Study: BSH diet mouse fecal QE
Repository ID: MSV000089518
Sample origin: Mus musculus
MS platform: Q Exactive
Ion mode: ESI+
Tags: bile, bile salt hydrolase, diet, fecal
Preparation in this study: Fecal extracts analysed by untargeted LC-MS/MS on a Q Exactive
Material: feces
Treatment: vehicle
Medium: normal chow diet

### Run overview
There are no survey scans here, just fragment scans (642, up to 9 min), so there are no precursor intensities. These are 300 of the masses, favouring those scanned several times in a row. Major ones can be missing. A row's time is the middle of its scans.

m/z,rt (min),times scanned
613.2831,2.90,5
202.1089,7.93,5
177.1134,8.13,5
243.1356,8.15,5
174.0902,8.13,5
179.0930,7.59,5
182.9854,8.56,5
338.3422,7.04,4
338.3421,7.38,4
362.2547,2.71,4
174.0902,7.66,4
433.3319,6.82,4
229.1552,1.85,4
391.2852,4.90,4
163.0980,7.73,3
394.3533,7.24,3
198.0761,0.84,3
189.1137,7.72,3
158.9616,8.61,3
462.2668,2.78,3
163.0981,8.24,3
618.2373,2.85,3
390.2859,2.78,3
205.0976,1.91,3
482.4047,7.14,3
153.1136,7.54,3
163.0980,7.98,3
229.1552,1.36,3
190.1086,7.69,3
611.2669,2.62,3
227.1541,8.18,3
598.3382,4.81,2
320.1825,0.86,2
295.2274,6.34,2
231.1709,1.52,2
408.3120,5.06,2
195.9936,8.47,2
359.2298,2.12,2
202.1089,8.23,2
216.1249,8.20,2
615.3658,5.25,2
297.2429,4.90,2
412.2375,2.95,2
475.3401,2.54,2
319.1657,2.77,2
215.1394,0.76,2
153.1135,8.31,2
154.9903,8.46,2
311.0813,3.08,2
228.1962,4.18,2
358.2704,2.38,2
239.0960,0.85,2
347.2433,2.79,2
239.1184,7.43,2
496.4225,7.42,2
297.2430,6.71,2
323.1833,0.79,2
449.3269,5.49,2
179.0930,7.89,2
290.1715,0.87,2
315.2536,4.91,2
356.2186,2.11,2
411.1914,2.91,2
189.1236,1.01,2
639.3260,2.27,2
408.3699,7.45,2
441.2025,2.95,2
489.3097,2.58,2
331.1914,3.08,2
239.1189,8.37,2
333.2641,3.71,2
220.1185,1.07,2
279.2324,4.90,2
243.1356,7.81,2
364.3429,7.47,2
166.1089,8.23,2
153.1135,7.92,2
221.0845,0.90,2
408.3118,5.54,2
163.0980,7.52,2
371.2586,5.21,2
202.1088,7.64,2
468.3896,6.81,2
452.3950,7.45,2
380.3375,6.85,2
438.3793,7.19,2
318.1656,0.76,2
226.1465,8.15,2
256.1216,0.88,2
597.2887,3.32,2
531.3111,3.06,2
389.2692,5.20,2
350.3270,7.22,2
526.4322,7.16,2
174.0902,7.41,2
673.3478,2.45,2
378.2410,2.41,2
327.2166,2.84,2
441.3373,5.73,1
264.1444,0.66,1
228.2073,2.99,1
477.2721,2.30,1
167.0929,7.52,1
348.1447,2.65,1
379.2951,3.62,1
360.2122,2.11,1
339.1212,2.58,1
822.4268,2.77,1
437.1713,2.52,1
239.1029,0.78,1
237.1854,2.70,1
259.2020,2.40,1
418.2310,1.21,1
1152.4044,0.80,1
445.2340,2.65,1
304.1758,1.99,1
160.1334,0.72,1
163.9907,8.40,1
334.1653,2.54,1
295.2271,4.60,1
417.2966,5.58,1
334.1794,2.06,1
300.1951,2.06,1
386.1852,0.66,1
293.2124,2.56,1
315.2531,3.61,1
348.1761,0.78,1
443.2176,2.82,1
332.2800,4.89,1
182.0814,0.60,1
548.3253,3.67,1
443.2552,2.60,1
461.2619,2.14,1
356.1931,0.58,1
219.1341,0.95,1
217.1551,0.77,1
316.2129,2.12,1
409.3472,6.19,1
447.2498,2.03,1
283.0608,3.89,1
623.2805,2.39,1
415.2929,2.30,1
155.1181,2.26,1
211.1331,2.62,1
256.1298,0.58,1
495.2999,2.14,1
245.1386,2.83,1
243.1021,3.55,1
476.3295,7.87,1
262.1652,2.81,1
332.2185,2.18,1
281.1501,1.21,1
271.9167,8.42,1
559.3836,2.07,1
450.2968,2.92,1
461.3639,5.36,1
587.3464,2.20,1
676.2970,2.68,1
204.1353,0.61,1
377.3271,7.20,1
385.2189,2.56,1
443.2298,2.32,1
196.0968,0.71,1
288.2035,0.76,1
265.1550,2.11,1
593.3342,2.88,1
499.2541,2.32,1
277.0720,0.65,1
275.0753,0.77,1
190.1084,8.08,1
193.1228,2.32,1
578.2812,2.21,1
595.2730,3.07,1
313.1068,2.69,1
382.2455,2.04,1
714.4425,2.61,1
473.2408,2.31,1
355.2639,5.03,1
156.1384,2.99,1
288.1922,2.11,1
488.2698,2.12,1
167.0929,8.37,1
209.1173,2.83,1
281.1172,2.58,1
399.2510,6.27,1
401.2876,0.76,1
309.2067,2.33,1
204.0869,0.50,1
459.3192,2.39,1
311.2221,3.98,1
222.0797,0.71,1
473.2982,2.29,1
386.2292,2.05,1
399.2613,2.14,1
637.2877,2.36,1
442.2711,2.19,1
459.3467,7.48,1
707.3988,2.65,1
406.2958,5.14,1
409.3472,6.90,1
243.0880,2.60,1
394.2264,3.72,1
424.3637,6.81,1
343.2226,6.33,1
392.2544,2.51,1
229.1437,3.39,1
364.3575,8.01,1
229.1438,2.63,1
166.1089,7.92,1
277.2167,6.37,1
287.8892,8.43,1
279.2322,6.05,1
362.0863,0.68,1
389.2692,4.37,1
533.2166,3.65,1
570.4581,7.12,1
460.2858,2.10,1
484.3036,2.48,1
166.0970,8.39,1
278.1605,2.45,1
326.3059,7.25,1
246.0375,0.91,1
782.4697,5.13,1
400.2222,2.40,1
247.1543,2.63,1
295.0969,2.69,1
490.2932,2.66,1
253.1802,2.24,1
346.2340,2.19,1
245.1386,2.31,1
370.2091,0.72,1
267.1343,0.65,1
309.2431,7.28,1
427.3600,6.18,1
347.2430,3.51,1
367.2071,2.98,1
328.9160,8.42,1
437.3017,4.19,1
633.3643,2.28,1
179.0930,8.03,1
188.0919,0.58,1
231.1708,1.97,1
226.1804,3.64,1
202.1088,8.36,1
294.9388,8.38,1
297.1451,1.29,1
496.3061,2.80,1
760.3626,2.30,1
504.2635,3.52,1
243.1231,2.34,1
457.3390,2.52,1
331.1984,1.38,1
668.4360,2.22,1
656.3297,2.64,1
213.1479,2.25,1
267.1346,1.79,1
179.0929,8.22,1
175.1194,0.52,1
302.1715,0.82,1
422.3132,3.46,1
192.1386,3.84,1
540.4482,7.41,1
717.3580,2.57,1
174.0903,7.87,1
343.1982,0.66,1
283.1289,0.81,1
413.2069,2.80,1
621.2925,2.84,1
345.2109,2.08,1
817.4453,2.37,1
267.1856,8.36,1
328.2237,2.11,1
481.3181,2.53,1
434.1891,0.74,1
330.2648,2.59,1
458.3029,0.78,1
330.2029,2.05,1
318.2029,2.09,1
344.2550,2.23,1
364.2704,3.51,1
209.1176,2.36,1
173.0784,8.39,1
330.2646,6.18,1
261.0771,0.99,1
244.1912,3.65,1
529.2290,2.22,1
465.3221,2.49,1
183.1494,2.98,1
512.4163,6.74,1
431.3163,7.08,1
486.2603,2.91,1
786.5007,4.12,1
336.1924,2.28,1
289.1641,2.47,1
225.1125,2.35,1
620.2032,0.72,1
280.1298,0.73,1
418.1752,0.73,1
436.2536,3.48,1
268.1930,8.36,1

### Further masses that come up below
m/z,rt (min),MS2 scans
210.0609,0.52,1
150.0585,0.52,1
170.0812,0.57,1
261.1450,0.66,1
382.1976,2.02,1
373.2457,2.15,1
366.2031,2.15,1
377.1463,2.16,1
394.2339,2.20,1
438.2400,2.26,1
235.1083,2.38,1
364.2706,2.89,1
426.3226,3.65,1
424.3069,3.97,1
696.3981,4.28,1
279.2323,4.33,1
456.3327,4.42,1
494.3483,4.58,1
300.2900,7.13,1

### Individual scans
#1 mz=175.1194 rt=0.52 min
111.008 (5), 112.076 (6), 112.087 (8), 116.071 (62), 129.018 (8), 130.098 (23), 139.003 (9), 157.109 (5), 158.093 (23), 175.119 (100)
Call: Mass differences fit NH3 to 158.093, CH3NO to 130.098. Assigned ions: 158.093 C6H12N3O2+, 116.071 C5H10NO2+. Tentatively Arginine, NC(N)=NCCCC(N)C(=O)O (C6H14N4O2, [M+H]+). Estimated probability 0.55.
Chance of each structure for C6H14N4O2 [M+H]+: Arginine, NC(N)=NCCCC(N)C(=O)O 55%; 2-amino-4-[carbamimidoyl(methyl)amino]butanoic acid, CN(CCC(N)C(=O)O)C(=N)N 4%; other 41%

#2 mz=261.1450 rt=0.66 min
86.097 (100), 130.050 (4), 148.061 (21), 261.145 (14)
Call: Assigned ions: 148.061 C5H10NO4+, 86.097 C5H12N+. [M+H]+ of C11H20N2O5; probably Leu-Glu, CC(C)CC(N)C(=O)NC(CCC(=O)O)C(=O)O or a near isomer. Estimated probability 0.88. Likely class: Carboxylic acids and derivatives.

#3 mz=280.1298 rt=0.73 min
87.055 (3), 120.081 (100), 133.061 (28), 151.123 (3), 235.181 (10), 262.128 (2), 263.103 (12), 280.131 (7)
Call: Mass differences fit NH3 to 263.103. Assigned ions: 263.103 C13H15N2O4+, 133.061 C4H9N2O3+, 120.081 C8H10N+. [M+H]+ of C13H17N3O4; probably Phe-Asn, NC(=O)CC(NC(=O)C(N)Cc1ccccc1)C(=O)O or a near isomer. Estimated probability 0.71. Likely class: Carboxylic acids and derivatives.

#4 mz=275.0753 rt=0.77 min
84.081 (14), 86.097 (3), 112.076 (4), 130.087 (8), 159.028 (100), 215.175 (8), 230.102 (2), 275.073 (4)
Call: Fragment formulas: 159.028 C5H4N4NaO+, 112.076 C6H10NO+, 84.081 C5H10N+. Tentatively Deoxyinosine, O=c1[nH]cnc2c1ncn2C1CC(O)C(CO)O1 (C10H12N4O4, [M+Na]+). Estimated probability 0.59.
Chance of each structure for C10H12N4O4 [M+Na]+: Deoxyinosine, O=c1[nH]cnc2c1ncn2C1CC(O)C(CO)O1 59%; other 41%

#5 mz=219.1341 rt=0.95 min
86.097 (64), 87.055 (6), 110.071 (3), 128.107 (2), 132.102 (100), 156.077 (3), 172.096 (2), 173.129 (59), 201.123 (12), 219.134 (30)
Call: Neutral losses: H2O (water) to 201.123, CH2O2 (formic acid (or H2O + CO)) to 173.129, C3H5NO2 (a serine residue) to 132.102. Marker ions: 86.097 leucine/isoleucine immonium. Level 2: Serylleucine | C9H18N2O4 | [M+H]+ | CC(C)CC(NC(=O)C(N)CO)C(=O)O No standard was run, so an isomer is possible. Belongs to Carboxylic acids and derivatives.

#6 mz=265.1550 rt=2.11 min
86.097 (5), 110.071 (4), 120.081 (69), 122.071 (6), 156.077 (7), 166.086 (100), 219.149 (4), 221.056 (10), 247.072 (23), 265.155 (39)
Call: Fragments: 166.086 C9H12NO2+, 120.081 C8H10N+, 86.097 C5H12N+. [M+H]+ of C14H20N2O3; a weak lead is 2-(5-aminopentanoylamino)-3-phenylpropanoic acid, NCCCCC(=O)NC(Cc1ccccc1)C(=O)O or something close to it. Estimated probability 0.51. Likely class: Carboxylic acids and derivatives.
Chance of each structure for C14H20N2O3 [M+H]+: 2-(5-aminopentanoylamino)-3-phenylpropanoic acid, NCCCCC(=O)NC(Cc1ccccc1)C(=O)O 23%; 2-(4-aminopentanoylamino)-3-phenylpropanoic acid, CC(N)CCC(=O)NC(Cc1ccccc1)C(=O)O 11%; 2-[(4-amino-2-methylbutanoyl)amino]-3-phenylpropanoic acid, CC(CCN)C(=O)NC(Cc1ccccc1)C(=O)O 4%; other 62%

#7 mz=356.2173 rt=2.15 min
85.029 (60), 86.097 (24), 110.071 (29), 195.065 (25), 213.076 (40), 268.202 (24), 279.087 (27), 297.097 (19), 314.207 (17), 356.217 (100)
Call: Mass differences fit C2H2O to 314.207. Fragments: 213.076 C10H13O5+, 195.065 C10H11O4+, 110.071 C5H8N3+, 85.029 C4H5O2+. [M+H]+ of C17H29N3O5, probably N(alpha)-acetyl-N(tele)-(1,4-dihydroxynonan-3-yl)-histidine, CCCCCC(O)C(CCO)n1cnc(CC(NC(C)=O)C(=O)O)c1. Estimated probability 0.70.
Chance of each structure for C17H29N3O5 [M+H]+: N(alpha)-acetyl-N(tele)-(1,4-dihydroxynonan-3-yl)-histidine, CCCCCC(O)C(CCO)n1cnc(CC(NC(C)=O)C(=O)O)c1 70%; other 30%

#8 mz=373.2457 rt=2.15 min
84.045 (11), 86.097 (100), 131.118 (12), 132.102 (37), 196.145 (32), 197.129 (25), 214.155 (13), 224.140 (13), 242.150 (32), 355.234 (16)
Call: Mass differences fit H2O to 355.234. [M+H]+ of C17H32N4O5; a weak lead is Gln-Leu-Ile, CCC(C)C(NC(=O)C(CC(C)C)NC(=O)C(N)CCC(N)=O)C(=O)O or something close to it. Estimated probability 0.51. Likely class: Carboxylic acids and derivatives.

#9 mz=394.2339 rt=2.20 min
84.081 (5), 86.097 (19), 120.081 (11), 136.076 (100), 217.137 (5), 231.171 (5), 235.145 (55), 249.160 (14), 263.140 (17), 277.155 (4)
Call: Fragments: 235.145 C13H19N2O2+, 136.076 C8H10NO+. [M+H]+ of C20H31N3O5; a weak lead is Tyr-Leu-Val, CC(C)CC(NC(=O)C(N)Cc1ccc(O)cc1)C(=O)NC(C(=O)O)C(C)C or something close to it. Estimated probability 0.52. Likely class: Carboxylic acids and derivatives.
Chance of each structure for C20H31N3O5 [M+H]+: Tyr-Leu-Val, CC(C)CC(NC(=O)C(N)Cc1ccc(O)cc1)C(=O)NC(C(=O)O)C(C)C 35%; Tyr-Ile-Val, CCC(C)C(NC(=O)C(N)Cc1ccc(O)cc1)C(=O)NC(C(=O)O)C(C)C 5%; Tyr-Val-Leu, CC(C)CC(NC(=O)C(NC(=O)C(N)Cc1ccc(O)cc1)C(C)C)C(=O)O 4%; other 56%

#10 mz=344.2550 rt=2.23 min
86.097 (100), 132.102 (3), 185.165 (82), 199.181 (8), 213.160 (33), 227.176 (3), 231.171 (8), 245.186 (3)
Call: Fragment formulas: 213.160 C11H21N2O2+, 199.181 C11H23N2O+, 185.165 C10H21N2O+, 86.097 C5H12N+. [M+H]+ of C17H33N3O4; a weak lead is Val-Leu-Ile, CCC(C)C(NC(=O)C(CC(C)C)NC(=O)C(N)C(C)C)C(=O)O or something close to it. Estimated probability 0.51. Likely class: Polypeptides.

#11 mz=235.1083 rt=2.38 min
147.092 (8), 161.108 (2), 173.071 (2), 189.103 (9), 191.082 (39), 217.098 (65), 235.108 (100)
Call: Mass differences fit H2O to 217.098, CH2O2 to 189.103. Fragments: 217.098 C12H13N2O2+, 191.082 C10H11N2O2+, 189.103 C11H13N2O+, 147.092 C9H11N2+. Tentatively 4-(2-hydroxyethyl)-6,7-dimethyl-1H-quinoxaline-2,3-dione, Cc1cc2[nH]c(=O)c(=O)n(CCO)c2cc1C (C12H14N2O3, [M+H]+). Estimated probability 0.56.
Chance of each structure for C12H14N2O3 [M+H]+: 4-(2-hydroxyethyl)-6,7-dimethyl-1H-quinoxaline-2,3-dione, Cc1cc2[nH]c(=O)c(=O)n(CCO)c2cc1C 56%; other 44%

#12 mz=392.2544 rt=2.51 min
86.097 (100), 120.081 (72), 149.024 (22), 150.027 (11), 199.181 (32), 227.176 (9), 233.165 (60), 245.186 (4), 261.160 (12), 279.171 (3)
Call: Fragments: 233.165 C14H21N2O+, 120.081 C8H10N+, 86.097 C5H12N+. [M+H]+ of C21H33N3O4; a weak lead is Leu-Leu-Phe, CC(C)CC(N)C(=O)NC(CC(C)C)C(=O)NC(Cc1ccccc1)C(=O)O or something close to it. Estimated probability 0.52. Likely class: Polypeptides.
Chance of each structure for C21H33N3O4 [M+H]+: Leu-Leu-Phe, CC(C)CC(N)C(=O)NC(CC(C)C)C(=O)NC(Cc1ccccc1)C(=O)O 21%; Ile-Leu-Phe, CCC(C)C(N)C(=O)NC(CC(C)C)C(=O)NC(Cc1ccccc1)C(=O)O 5%; Leu-Ile-Phe, CCC(C)C(NC(=O)C(N)CC(C)C)C(=O)NC(Cc1ccccc1)C(=O)O 5%; Ile-Ile-Phe, CCC(C)C(N)C(=O)NC(C(=O)NC(Cc1ccccc1)C(=O)O)C(C)CC 4%; other 65%

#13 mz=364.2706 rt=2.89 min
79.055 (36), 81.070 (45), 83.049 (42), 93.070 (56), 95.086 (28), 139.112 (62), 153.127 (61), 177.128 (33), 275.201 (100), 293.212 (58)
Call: Peaks explained: 293.212 C18H29O3+, 275.201 C18H27O2+, 153.127 C10H17O+, 139.112 C9H15O+, 93.070 C7H9+, 81.070 C6H9+. Tentatively the lipid FA 18:1;O4 (C18H34O6, [M+NH4]+). Estimated probability 0.68.

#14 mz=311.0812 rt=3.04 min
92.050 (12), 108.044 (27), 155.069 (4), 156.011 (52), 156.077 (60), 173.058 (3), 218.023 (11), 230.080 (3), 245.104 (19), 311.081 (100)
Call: Peaks explained: 245.104 C12H13N4O2+, 218.023 C6H8N3O4S+, 156.077 C6H10N3O2+, 156.011 C6H6NO2S+, 108.044 C6H6NO+, 92.050 C6H6N+. Level 2: Sulfadimethoxine | C12H14N4O4S | [M+H]+ | COc1cc(NS(=O)(=O)c2ccc(N)cc2)nc(OC)n1. (Benzenoids > Benzene and substituted derivatives)

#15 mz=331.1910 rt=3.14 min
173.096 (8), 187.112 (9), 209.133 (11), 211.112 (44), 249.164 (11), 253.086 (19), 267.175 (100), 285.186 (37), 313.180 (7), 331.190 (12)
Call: Mass differences fit CH2O2 to 285.186, CH2O2 + H2O to 267.175. Assigned product ions: 267.175 C19H23O+, 211.112 C15H15O+. [M+H]+ of C20H26O4; a weak lead is 15-Hydroxy-7-oxodehydroabietic acid, CC(C)(O)c1ccc2c(c1)C(=O)CC1C(C)(C(=O)O)CCCC21C or something close to it. Estimated probability 0.65. Likely class: Prenol lipids.
Chance of each structure for C20H26O4 [M+H]+: 15-Hydroxy-7-oxodehydroabietic acid, CC(C)(O)c1ccc2c(c1)C(=O)CC1C(C)(C(=O)O)CCCC21C 24%; C=C(CO)c1ccc2c(c1)C(O)CC1C(C)(C(=O)O)CCCC21C 12%; other 64%

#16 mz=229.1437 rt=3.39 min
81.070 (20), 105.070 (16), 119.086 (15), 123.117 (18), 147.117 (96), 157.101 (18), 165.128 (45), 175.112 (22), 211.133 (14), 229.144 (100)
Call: Assigned ions: 175.112 C12H15O+, 165.128 C11H17O+, 157.101 C12H13+, 147.117 C11H15+, 123.117 C9H15+, 81.070 C6H9+. Tentative: FA 12:2;O2 (C12H20O4, [M+H]+). Class: fatty acid.

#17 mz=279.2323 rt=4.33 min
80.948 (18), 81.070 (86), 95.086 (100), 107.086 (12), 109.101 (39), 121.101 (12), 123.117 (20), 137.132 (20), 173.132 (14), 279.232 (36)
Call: Fragment formulas: 137.132 C10H17+, 123.117 C9H15+, 121.101 C9H13+, 109.101 C8H13+, 95.086 C7H11+, 81.070 C6H9+. Probably FA 18:3, C18H30O2, as [M+H]+. Estimated probability 0.82.

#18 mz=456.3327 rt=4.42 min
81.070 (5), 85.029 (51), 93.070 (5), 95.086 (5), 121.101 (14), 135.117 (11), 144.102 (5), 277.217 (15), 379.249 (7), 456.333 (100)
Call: acylcarnitine; CAR 18:2;O2; C25H45NO6; [M+H]+.

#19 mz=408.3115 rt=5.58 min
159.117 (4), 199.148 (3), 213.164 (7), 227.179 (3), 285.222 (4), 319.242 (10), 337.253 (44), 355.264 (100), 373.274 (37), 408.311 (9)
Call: Mass differences fit H2O + NH3 to 373.274. Peaks explained: 355.264 C24H35O2+, 337.253 C24H33O+. [M+NH4]+ of C24H38O4; a weak lead is 7alpha-hydroxy-3-oxo-5beta-cholan-24-oate, CC(CCC(=O)O)C1CCC2C3C(O)CC4CC(=O)CCC4(C)C3CCC12C or something close to it. Estimated probability 0.67. Likely class: Steroids and steroid derivatives.

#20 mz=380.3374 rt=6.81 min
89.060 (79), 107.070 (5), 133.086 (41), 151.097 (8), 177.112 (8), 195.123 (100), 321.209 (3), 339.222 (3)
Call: Assigned product ions: 195.123 C8H19O5+, 151.097 C6H15O4+, 107.070 C4H11O3+. [M+NH4]+ of C20H42O5; a weak lead is 3,6,9,12-Tetraoxatetracosan-1-ol, CCCCCCCCCCCCOCCOCCOCCOCCO or something close to it. Estimated probability 0.69. Likely class: Organooxygen compounds.

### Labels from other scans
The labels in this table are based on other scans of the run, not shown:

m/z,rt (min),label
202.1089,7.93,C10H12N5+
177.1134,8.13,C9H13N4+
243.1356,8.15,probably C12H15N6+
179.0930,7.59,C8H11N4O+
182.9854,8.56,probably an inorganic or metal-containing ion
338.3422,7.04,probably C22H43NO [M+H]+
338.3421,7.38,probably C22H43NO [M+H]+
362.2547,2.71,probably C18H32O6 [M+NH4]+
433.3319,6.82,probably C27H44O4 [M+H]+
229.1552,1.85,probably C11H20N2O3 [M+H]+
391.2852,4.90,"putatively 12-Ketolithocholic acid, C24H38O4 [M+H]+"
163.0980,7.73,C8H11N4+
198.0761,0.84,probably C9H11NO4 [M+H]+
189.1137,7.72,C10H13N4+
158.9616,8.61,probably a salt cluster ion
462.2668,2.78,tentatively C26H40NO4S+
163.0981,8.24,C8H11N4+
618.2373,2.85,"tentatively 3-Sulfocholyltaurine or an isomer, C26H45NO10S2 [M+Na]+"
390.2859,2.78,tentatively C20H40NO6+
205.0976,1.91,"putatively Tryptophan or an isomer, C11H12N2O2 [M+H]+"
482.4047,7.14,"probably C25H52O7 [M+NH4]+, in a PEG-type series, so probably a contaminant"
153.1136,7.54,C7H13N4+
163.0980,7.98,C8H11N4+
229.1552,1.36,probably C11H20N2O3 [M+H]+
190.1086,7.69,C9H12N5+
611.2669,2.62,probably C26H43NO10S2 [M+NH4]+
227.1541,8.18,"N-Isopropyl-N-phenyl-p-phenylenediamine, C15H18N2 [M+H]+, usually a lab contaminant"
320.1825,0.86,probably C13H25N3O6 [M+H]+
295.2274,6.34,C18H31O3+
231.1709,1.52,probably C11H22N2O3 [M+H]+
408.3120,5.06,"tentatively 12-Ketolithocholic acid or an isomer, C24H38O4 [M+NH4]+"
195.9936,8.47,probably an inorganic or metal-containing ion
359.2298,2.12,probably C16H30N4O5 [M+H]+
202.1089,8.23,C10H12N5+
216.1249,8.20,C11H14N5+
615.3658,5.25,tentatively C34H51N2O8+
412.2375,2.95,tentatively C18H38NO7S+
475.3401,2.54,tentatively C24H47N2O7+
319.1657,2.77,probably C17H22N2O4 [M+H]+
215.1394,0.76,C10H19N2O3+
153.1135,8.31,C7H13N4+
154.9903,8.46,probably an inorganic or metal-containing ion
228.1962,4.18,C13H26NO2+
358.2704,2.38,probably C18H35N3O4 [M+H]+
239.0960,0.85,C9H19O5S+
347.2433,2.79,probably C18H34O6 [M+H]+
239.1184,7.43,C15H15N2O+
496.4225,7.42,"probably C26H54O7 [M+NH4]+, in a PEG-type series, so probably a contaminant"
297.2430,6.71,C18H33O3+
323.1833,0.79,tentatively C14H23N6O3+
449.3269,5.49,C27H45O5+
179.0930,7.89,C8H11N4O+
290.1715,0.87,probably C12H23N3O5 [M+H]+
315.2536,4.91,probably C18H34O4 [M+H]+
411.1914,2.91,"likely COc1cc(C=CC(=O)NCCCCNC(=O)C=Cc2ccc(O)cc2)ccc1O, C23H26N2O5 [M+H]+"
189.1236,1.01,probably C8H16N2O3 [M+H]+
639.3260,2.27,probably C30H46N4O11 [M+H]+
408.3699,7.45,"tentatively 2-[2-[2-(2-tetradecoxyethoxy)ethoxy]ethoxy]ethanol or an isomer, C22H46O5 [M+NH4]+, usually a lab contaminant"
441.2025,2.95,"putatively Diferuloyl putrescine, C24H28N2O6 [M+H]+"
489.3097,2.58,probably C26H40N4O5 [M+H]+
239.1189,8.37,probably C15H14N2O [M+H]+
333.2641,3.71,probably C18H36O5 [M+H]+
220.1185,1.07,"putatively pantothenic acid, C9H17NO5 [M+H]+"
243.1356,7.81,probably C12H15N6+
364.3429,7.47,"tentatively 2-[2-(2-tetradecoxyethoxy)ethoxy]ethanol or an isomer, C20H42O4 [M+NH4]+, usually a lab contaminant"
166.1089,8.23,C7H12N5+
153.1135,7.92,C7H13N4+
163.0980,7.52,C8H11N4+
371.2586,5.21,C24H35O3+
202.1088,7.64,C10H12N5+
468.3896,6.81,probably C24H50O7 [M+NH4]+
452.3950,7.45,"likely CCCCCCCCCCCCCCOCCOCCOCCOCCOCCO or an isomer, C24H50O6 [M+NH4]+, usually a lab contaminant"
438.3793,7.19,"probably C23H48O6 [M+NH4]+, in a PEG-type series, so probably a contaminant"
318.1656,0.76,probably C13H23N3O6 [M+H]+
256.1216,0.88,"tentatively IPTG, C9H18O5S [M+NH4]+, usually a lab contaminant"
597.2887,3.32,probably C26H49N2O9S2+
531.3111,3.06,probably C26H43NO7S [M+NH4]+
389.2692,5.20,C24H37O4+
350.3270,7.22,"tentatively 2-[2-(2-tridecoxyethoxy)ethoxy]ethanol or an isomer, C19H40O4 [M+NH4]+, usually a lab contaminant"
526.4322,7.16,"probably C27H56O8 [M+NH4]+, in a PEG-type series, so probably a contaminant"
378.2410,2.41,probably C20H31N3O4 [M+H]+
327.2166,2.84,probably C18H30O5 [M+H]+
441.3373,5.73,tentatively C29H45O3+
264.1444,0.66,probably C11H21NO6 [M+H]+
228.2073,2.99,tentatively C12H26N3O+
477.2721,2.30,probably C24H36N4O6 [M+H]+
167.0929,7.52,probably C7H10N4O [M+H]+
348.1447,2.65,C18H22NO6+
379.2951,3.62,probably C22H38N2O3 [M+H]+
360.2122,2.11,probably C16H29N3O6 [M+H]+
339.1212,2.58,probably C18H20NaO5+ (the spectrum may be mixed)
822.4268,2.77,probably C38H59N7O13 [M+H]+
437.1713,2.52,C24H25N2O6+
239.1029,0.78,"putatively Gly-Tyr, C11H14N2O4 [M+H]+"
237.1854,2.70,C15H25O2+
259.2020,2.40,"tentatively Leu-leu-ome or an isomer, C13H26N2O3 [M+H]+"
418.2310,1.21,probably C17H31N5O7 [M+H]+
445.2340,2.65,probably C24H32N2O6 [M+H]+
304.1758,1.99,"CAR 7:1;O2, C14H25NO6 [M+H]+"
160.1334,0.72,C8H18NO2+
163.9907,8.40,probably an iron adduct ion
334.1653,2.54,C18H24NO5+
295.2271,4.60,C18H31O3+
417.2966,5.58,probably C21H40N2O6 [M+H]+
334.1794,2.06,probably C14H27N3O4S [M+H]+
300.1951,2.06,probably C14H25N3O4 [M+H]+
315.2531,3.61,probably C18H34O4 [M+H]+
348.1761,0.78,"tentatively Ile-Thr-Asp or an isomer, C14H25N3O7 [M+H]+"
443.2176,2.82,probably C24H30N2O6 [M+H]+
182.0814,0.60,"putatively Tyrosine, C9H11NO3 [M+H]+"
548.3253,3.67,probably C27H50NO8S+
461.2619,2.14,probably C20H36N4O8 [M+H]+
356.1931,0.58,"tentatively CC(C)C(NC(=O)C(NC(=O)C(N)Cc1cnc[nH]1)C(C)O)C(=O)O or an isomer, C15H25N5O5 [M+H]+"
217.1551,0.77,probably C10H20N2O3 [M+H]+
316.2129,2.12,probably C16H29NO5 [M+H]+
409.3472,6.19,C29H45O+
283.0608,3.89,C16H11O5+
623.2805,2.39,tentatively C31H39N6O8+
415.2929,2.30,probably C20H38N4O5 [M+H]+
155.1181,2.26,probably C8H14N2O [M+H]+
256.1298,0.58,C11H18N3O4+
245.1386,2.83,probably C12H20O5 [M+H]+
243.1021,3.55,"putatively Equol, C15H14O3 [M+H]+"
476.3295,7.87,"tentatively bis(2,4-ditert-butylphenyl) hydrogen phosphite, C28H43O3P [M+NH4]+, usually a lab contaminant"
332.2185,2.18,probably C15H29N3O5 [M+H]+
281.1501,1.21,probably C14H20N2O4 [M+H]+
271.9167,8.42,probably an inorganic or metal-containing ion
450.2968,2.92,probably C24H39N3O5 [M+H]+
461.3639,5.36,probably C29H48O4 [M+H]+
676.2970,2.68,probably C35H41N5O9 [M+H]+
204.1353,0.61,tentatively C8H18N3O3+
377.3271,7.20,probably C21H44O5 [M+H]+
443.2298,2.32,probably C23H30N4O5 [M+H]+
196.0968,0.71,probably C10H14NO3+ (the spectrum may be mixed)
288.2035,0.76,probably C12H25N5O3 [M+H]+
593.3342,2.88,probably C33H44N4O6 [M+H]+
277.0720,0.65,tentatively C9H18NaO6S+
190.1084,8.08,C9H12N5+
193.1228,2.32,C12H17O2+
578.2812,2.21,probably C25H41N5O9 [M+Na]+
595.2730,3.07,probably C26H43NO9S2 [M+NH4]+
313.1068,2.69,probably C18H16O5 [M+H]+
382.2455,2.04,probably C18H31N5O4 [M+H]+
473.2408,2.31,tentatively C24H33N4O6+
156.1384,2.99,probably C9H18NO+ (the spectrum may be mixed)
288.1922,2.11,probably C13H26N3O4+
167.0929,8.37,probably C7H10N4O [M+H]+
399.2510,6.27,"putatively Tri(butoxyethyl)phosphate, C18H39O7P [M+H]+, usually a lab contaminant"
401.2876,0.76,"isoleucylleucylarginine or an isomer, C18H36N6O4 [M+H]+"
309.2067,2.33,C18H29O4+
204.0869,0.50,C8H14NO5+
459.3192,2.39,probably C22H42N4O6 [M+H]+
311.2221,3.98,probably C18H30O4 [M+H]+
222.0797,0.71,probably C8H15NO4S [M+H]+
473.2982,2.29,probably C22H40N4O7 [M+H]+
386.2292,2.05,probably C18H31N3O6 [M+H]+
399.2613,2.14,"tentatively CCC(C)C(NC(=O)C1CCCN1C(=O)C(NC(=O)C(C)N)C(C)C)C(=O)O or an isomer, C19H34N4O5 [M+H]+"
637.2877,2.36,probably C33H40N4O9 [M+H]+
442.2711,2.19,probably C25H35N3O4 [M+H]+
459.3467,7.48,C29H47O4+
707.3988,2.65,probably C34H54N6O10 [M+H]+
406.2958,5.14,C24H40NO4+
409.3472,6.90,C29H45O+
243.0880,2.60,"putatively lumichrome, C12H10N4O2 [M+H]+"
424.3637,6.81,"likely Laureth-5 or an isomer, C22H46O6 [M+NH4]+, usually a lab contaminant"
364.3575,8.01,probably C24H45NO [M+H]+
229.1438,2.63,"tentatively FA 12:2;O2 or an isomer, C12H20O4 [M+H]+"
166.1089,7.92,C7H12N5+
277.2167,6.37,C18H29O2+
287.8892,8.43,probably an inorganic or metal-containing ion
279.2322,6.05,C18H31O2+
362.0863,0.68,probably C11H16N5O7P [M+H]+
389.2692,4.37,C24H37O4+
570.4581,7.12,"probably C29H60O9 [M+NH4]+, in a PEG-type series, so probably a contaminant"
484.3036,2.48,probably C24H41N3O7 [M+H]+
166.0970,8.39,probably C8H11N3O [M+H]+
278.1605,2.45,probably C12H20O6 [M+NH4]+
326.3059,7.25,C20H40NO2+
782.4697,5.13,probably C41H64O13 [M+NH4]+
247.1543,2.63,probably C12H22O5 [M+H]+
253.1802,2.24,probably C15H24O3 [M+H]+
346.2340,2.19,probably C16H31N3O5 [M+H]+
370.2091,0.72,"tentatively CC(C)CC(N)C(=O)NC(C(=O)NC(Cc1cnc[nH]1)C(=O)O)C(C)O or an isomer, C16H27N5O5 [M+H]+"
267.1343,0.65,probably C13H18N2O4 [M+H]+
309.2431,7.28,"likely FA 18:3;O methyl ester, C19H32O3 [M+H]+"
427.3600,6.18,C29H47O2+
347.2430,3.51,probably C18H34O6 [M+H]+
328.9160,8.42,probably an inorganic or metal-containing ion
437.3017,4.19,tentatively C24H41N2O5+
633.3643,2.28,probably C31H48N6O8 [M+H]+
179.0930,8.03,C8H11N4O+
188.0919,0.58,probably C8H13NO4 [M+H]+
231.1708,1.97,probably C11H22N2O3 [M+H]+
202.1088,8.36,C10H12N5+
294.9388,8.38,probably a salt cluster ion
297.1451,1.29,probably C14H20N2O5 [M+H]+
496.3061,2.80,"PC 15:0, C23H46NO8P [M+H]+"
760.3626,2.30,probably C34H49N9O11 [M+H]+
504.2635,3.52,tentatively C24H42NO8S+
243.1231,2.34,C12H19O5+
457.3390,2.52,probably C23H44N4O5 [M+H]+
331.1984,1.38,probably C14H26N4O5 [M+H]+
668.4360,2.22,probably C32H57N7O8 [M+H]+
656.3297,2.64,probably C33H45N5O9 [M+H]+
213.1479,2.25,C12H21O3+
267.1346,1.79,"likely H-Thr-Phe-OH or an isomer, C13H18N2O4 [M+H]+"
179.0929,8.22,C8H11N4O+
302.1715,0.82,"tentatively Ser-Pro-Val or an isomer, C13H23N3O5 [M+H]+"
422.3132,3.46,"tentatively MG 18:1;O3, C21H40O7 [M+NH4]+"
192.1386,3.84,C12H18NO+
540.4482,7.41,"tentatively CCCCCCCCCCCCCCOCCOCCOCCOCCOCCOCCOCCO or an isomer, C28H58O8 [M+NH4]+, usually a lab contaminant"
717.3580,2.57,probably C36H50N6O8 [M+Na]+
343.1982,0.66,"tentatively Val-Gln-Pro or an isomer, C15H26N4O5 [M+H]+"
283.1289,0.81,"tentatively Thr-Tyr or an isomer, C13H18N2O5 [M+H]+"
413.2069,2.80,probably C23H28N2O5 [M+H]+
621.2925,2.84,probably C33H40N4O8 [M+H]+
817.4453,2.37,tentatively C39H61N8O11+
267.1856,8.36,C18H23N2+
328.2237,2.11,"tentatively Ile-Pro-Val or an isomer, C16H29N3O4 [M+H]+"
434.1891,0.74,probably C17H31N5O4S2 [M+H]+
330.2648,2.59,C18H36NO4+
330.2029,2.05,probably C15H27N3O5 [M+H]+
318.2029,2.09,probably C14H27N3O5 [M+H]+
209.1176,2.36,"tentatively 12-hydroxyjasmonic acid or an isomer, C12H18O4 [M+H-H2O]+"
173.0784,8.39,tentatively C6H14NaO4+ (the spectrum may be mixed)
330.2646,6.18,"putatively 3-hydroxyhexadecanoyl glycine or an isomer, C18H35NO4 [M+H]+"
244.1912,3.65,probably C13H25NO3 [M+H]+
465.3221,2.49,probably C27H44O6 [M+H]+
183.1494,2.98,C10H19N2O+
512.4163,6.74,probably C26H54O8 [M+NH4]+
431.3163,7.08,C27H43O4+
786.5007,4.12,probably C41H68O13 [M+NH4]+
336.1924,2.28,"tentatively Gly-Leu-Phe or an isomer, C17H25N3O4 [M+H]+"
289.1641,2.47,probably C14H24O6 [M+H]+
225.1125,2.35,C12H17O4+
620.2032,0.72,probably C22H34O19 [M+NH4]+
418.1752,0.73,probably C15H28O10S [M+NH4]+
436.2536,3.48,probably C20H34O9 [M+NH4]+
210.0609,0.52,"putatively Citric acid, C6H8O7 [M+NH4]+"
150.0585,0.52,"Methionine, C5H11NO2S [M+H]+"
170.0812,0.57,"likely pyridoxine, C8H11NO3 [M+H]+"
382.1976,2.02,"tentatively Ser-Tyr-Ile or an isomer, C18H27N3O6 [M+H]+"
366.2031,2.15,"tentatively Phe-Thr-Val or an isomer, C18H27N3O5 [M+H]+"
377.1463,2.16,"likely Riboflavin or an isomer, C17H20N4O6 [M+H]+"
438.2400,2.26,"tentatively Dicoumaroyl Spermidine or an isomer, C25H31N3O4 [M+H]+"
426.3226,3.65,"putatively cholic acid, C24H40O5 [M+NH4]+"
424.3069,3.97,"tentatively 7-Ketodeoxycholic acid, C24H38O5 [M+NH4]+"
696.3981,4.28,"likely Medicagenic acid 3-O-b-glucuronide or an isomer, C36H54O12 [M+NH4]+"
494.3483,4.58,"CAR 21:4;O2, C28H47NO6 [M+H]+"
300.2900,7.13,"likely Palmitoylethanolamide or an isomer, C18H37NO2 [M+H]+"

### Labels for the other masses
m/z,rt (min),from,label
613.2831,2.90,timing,probably [M+NH4]+ of the molecule that gives 618.2373 (tentatively 3-Sulfocholyltaurine or an isomer)
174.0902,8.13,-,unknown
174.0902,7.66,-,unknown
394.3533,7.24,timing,probably [M+NH4]+ of the molecule that gives 377.3271 (C21H44O5)
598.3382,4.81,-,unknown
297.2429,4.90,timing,probably [M+H-H2O]+ of the molecule that gives 315.2536 (C18H34O4)
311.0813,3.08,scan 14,"putatively Sulfadimethoxine, C12H14N4O4S [M+H]+, often an added standard"
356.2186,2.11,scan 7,"likely N(alpha)-acetyl-N(tele)-(1,4-dihydroxynonan-3-yl)-histidine, C17H29N3O5 [M+H]+"
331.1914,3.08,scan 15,"tentatively 15-Hydroxy-7-oxodehydroabietic acid or an isomer, C20H26O4 [M+H]+"
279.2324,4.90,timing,probably [M+H-2H2O]+ of the molecule that gives 315.2536 (C18H34O4)
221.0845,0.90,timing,"probably [M+H-H2O]+ of the molecule that gives 256.1216 (tentatively IPTG), usually a lab contaminant"
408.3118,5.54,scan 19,"tentatively 7alpha-hydroxy-3-oxo-5beta-cholan-24-oate or an isomer, C24H38O4 [M+NH4]+"
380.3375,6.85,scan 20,"tentatively 3,6,9,12-Tetraoxatetracosan-1-ol or an isomer, C20H42O5 [M+NH4]+, usually a lab contaminant"
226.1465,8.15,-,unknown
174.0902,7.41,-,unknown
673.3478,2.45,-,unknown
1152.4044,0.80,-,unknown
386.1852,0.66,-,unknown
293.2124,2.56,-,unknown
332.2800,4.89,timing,probably [M+NH4]+ of the molecule that gives 315.2536 (C18H34O4)
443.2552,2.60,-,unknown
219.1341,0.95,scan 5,"putatively Serylleucine or an isomer, C9H18N2O4 [M+H]+"
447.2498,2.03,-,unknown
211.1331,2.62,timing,probably [M+H-H2O]+ of the molecule that gives 229.1438 (tentatively FA 12:2;O2 or an isomer)
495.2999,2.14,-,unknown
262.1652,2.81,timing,probably [M+NH4]+ of the molecule that gives 245.1386 (C12H20O5)
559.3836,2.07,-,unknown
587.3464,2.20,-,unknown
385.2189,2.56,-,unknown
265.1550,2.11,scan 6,"tentatively 2-(5-aminopentanoylamino)-3-phenylpropanoic acid or an isomer, C14H20N2O3 [M+H]+"
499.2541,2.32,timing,probably [M+Na]+ of the molecule that gives 477.2721 (C24H36N4O6)
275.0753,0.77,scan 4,"tentatively Deoxyinosine, C10H12N4O4 [M+Na]+"
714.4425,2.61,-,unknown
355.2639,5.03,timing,probably [M+H-2H2O]+ of the molecule that gives 408.3120 (tentatively 12-Ketolithocholic acid or an isomer)
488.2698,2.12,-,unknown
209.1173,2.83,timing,probably [M+H-2H2O]+ of the molecule that gives 245.1386 (C12H20O5)
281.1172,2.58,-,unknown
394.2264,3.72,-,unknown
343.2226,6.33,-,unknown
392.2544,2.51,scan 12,"tentatively Leu-Leu-Phe or an isomer, C21H33N3O4 [M+H]+"
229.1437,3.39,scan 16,"tentatively FA 12:2;O2 or an isomer, C12H20O4 [M+H]+"
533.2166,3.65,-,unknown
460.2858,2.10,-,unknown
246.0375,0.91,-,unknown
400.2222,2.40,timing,probably [M+Na]+ of the molecule that gives 378.2410 (C20H31N3O4)
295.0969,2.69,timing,probably [M+H-H2O]+ of the molecule that gives 313.1068 (C18H16O5)
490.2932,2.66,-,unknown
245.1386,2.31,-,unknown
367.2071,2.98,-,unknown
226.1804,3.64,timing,probably [M+H-H2O]+ of the molecule that gives 244.1912 (C13H25NO3)
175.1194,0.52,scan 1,"tentatively Arginine, C6H14N4O2 [M+H]+"
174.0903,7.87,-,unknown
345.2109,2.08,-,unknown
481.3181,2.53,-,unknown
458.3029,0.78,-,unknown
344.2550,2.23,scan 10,"tentatively Val-Leu-Ile or an isomer, C17H33N3O4 [M+H]+"
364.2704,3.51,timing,probably [M+NH4]+ of the molecule that gives 347.2430 (C18H34O6)
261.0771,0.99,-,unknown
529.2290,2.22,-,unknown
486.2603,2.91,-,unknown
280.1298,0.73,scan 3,"likely Phe-Asn or an isomer, C13H17N3O4 [M+H]+"
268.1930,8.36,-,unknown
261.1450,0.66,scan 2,"likely Leu-Glu or an isomer, C11H20N2O5 [M+H]+"
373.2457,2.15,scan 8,"tentatively Gln-Leu-Ile or an isomer, C17H32N4O5 [M+H]+"
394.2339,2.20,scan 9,"tentatively Tyr-Leu-Val or an isomer, C20H31N3O5 [M+H]+"
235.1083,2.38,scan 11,"tentatively 4-(2-hydroxyethyl)-6,7-dimethyl-1H-quinoxaline-2,3-dione, C12H14N2O3 [M+H]+"
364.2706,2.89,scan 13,"tentatively FA 18:1;O4, C18H34O6 [M+NH4]+"
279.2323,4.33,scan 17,"likely FA 18:3, C18H30O2 [M+H]+"
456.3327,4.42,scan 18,"CAR 18:2;O2, C25H45NO6 [M+H]+"

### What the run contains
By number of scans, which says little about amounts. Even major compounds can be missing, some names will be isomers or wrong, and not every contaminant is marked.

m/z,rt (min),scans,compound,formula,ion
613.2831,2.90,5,tentatively 3-Sulfocholyltaurine or an isomer,C26H45NO10S2,probably [M+NH4]+
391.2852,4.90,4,putatively 12-Ketolithocholic acid,C24H38O4,[M+H]+
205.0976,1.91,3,putatively Tryptophan or an isomer,C11H12N2O2,[M+H]+
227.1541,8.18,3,"N-Isopropyl-N-phenyl-p-phenylenediamine, usually a lab contaminant",C15H18N2,[M+H]+
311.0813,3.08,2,"putatively Sulfadimethoxine, often an added standard",C12H14N4O4S,[M+H]+
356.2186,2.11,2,"likely N(alpha)-acetyl-N(tele)-(1,4-dihydroxynonan-3-yl)-histidine",C17H29N3O5,[M+H]+
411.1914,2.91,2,likely COc1cc(C=CC(=O)NCCCCNC(=O)C=Cc2ccc(O)cc2)ccc1O,C23H26N2O5,[M+H]+
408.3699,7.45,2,"tentatively 2-[2-[2-(2-tetradecoxyethoxy)ethoxy]ethoxy]ethanol or an isomer, usually a lab contaminant",C22H46O5,[M+NH4]+
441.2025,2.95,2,putatively Diferuloyl putrescine,C24H28N2O6,[M+H]+
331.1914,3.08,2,tentatively 15-Hydroxy-7-oxodehydroabietic acid or an isomer,C20H26O4,[M+H]+
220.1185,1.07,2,putatively pantothenic acid,C9H17NO5,[M+H]+
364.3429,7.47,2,"tentatively 2-[2-(2-tetradecoxyethoxy)ethoxy]ethanol or an isomer, usually a lab contaminant",C20H42O4,[M+NH4]+
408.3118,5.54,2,tentatively 7alpha-hydroxy-3-oxo-5beta-cholan-24-oate or an isomer,C24H38O4,[M+NH4]+
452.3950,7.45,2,"likely CCCCCCCCCCCCCCOCCOCCOCCOCCOCCO or an isomer, usually a lab contaminant",C24H50O6,[M+NH4]+
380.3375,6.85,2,"tentatively 3,6,9,12-Tetraoxatetracosan-1-ol or an isomer, usually a lab contaminant",C20H42O5,[M+NH4]+
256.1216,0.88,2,"tentatively IPTG, usually a lab contaminant",C9H18O5S,[M+NH4]+
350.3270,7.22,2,"tentatively 2-[2-(2-tridecoxyethoxy)ethoxy]ethanol or an isomer, usually a lab contaminant",C19H40O4,[M+NH4]+
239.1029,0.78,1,putatively Gly-Tyr,C11H14N2O4,[M+H]+
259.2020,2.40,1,tentatively Leu-leu-ome or an isomer,C13H26N2O3,[M+H]+
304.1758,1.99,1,CAR 7:1;O2,C14H25NO6,[M+H]+
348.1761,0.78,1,tentatively Ile-Thr-Asp or an isomer,C14H25N3O7,[M+H]+
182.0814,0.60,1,putatively Tyrosine,C9H11NO3,[M+H]+
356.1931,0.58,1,tentatively CC(C)C(NC(=O)C(NC(=O)C(N)Cc1cnc[nH]1)C(C)O)C(=O)O or an isomer,C15H25N5O5,[M+H]+
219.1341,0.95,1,putatively Serylleucine or an isomer,C9H18N2O4,[M+H]+
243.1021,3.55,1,putatively Equol,C15H14O3,[M+H]+
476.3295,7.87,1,"tentatively bis(2,4-ditert-butylphenyl) hydrogen phosphite, usually a lab contaminant",C28H43O3P,[M+NH4]+
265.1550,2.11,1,tentatively 2-(5-aminopentanoylamino)-3-phenylpropanoic acid or an isomer,C14H20N2O3,[M+H]+
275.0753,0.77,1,tentatively Deoxyinosine,C10H12N4O4,[M+Na]+
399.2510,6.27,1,"putatively Tri(butoxyethyl)phosphate, usually a lab contaminant",C18H39O7P,[M+H]+
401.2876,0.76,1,isoleucylleucylarginine or an isomer,C18H36N6O4,[M+H]+
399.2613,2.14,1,tentatively CCC(C)C(NC(=O)C1CCCN1C(=O)C(NC(=O)C(C)N)C(C)C)C(=O)O or an isomer,C19H34N4O5,[M+H]+
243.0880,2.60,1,putatively lumichrome,C12H10N4O2,[M+H]+
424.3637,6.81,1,"likely Laureth-5 or an isomer, usually a lab contaminant",C22H46O6,[M+NH4]+
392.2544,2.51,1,tentatively Leu-Leu-Phe or an isomer,C21H33N3O4,[M+H]+
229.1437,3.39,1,tentatively FA 12:2;O2 or an isomer,C12H20O4,[M+H]+
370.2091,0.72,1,tentatively CC(C)CC(N)C(=O)NC(C(=O)NC(Cc1cnc[nH]1)C(=O)O)C(C)O or an isomer,C16H27N5O5,[M+H]+
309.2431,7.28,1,likely FA 18:3;O methyl ester,C19H32O3,[M+H]+
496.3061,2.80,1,PC 15:0,C23H46NO8P,[M+H]+
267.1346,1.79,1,likely H-Thr-Phe-OH or an isomer,C13H18N2O4,[M+H]+
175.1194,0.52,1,tentatively Arginine,C6H14N4O2,[M+H]+
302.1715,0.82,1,tentatively Ser-Pro-Val or an isomer,C13H23N3O5,[M+H]+
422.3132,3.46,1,tentatively MG 18:1;O3,C21H40O7,[M+NH4]+
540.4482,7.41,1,"tentatively CCCCCCCCCCCCCCOCCOCCOCCOCCOCCOCCOCCO or an isomer, usually a lab contaminant",C28H58O8,[M+NH4]+
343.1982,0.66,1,tentatively Val-Gln-Pro or an isomer,C15H26N4O5,[M+H]+
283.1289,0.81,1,tentatively Thr-Tyr or an isomer,C13H18N2O5,[M+H]+
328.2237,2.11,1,tentatively Ile-Pro-Val or an isomer,C16H29N3O4,[M+H]+
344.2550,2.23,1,tentatively Val-Leu-Ile or an isomer,C17H33N3O4,[M+H]+
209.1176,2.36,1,tentatively 12-hydroxyjasmonic acid or an isomer,C12H18O4,[M+H-H2O]+
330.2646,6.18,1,putatively 3-hydroxyhexadecanoyl glycine or an isomer,C18H35NO4,[M+H]+
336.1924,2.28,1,tentatively Gly-Leu-Phe or an isomer,C17H25N3O4,[M+H]+
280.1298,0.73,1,likely Phe-Asn or an isomer,C13H17N3O4,[M+H]+
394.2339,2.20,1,tentatively Tyr-Leu-Val or an isomer,C20H31N3O5,[M+H]+
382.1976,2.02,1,tentatively Ser-Tyr-Ile or an isomer,C18H27N3O6,[M+H]+
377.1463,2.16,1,likely Riboflavin or an isomer,C17H20N4O6,[M+H]+
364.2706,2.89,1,tentatively FA 18:1;O4,C18H34O6,[M+NH4]+
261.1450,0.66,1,likely Leu-Glu or an isomer,C11H20N2O5,[M+H]+
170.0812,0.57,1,likely pyridoxine,C8H11NO3,[M+H]+
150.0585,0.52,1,Methionine,C5H11NO2S,[M+H]+
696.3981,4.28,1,likely Medicagenic acid 3-O-b-glucuronide or an isomer,C36H54O12,[M+NH4]+
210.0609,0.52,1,putatively Citric acid,C6H8O7,[M+NH4]+
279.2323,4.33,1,likely FA 18:3,C18H30O2,[M+H]+
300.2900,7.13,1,likely Palmitoylethanolamide or an isomer,C18H37NO2,[M+H]+
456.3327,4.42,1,CAR 18:2;O2,C25H45NO6,[M+H]+
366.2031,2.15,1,tentatively Phe-Thr-Val or an isomer,C18H27N3O5,[M+H]+
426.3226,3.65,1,putatively cholic acid,C24H40O5,[M+NH4]+
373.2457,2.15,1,tentatively Gln-Leu-Ile or an isomer,C17H32N4O5,[M+H]+
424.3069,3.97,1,tentatively 7-Ketodeoxycholic acid,C24H38O5,[M+NH4]+
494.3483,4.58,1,CAR 21:4;O2,C28H47NO6,[M+H]+
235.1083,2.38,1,"tentatively 4-(2-hydroxyethyl)-6,7-dimethyl-1H-quinoxaline-2,3-dione",C12H14N2O3,[M+H]+
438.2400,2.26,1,tentatively Dicoumaroyl Spermidine or an isomer,C25H31N3O4,[M+H]+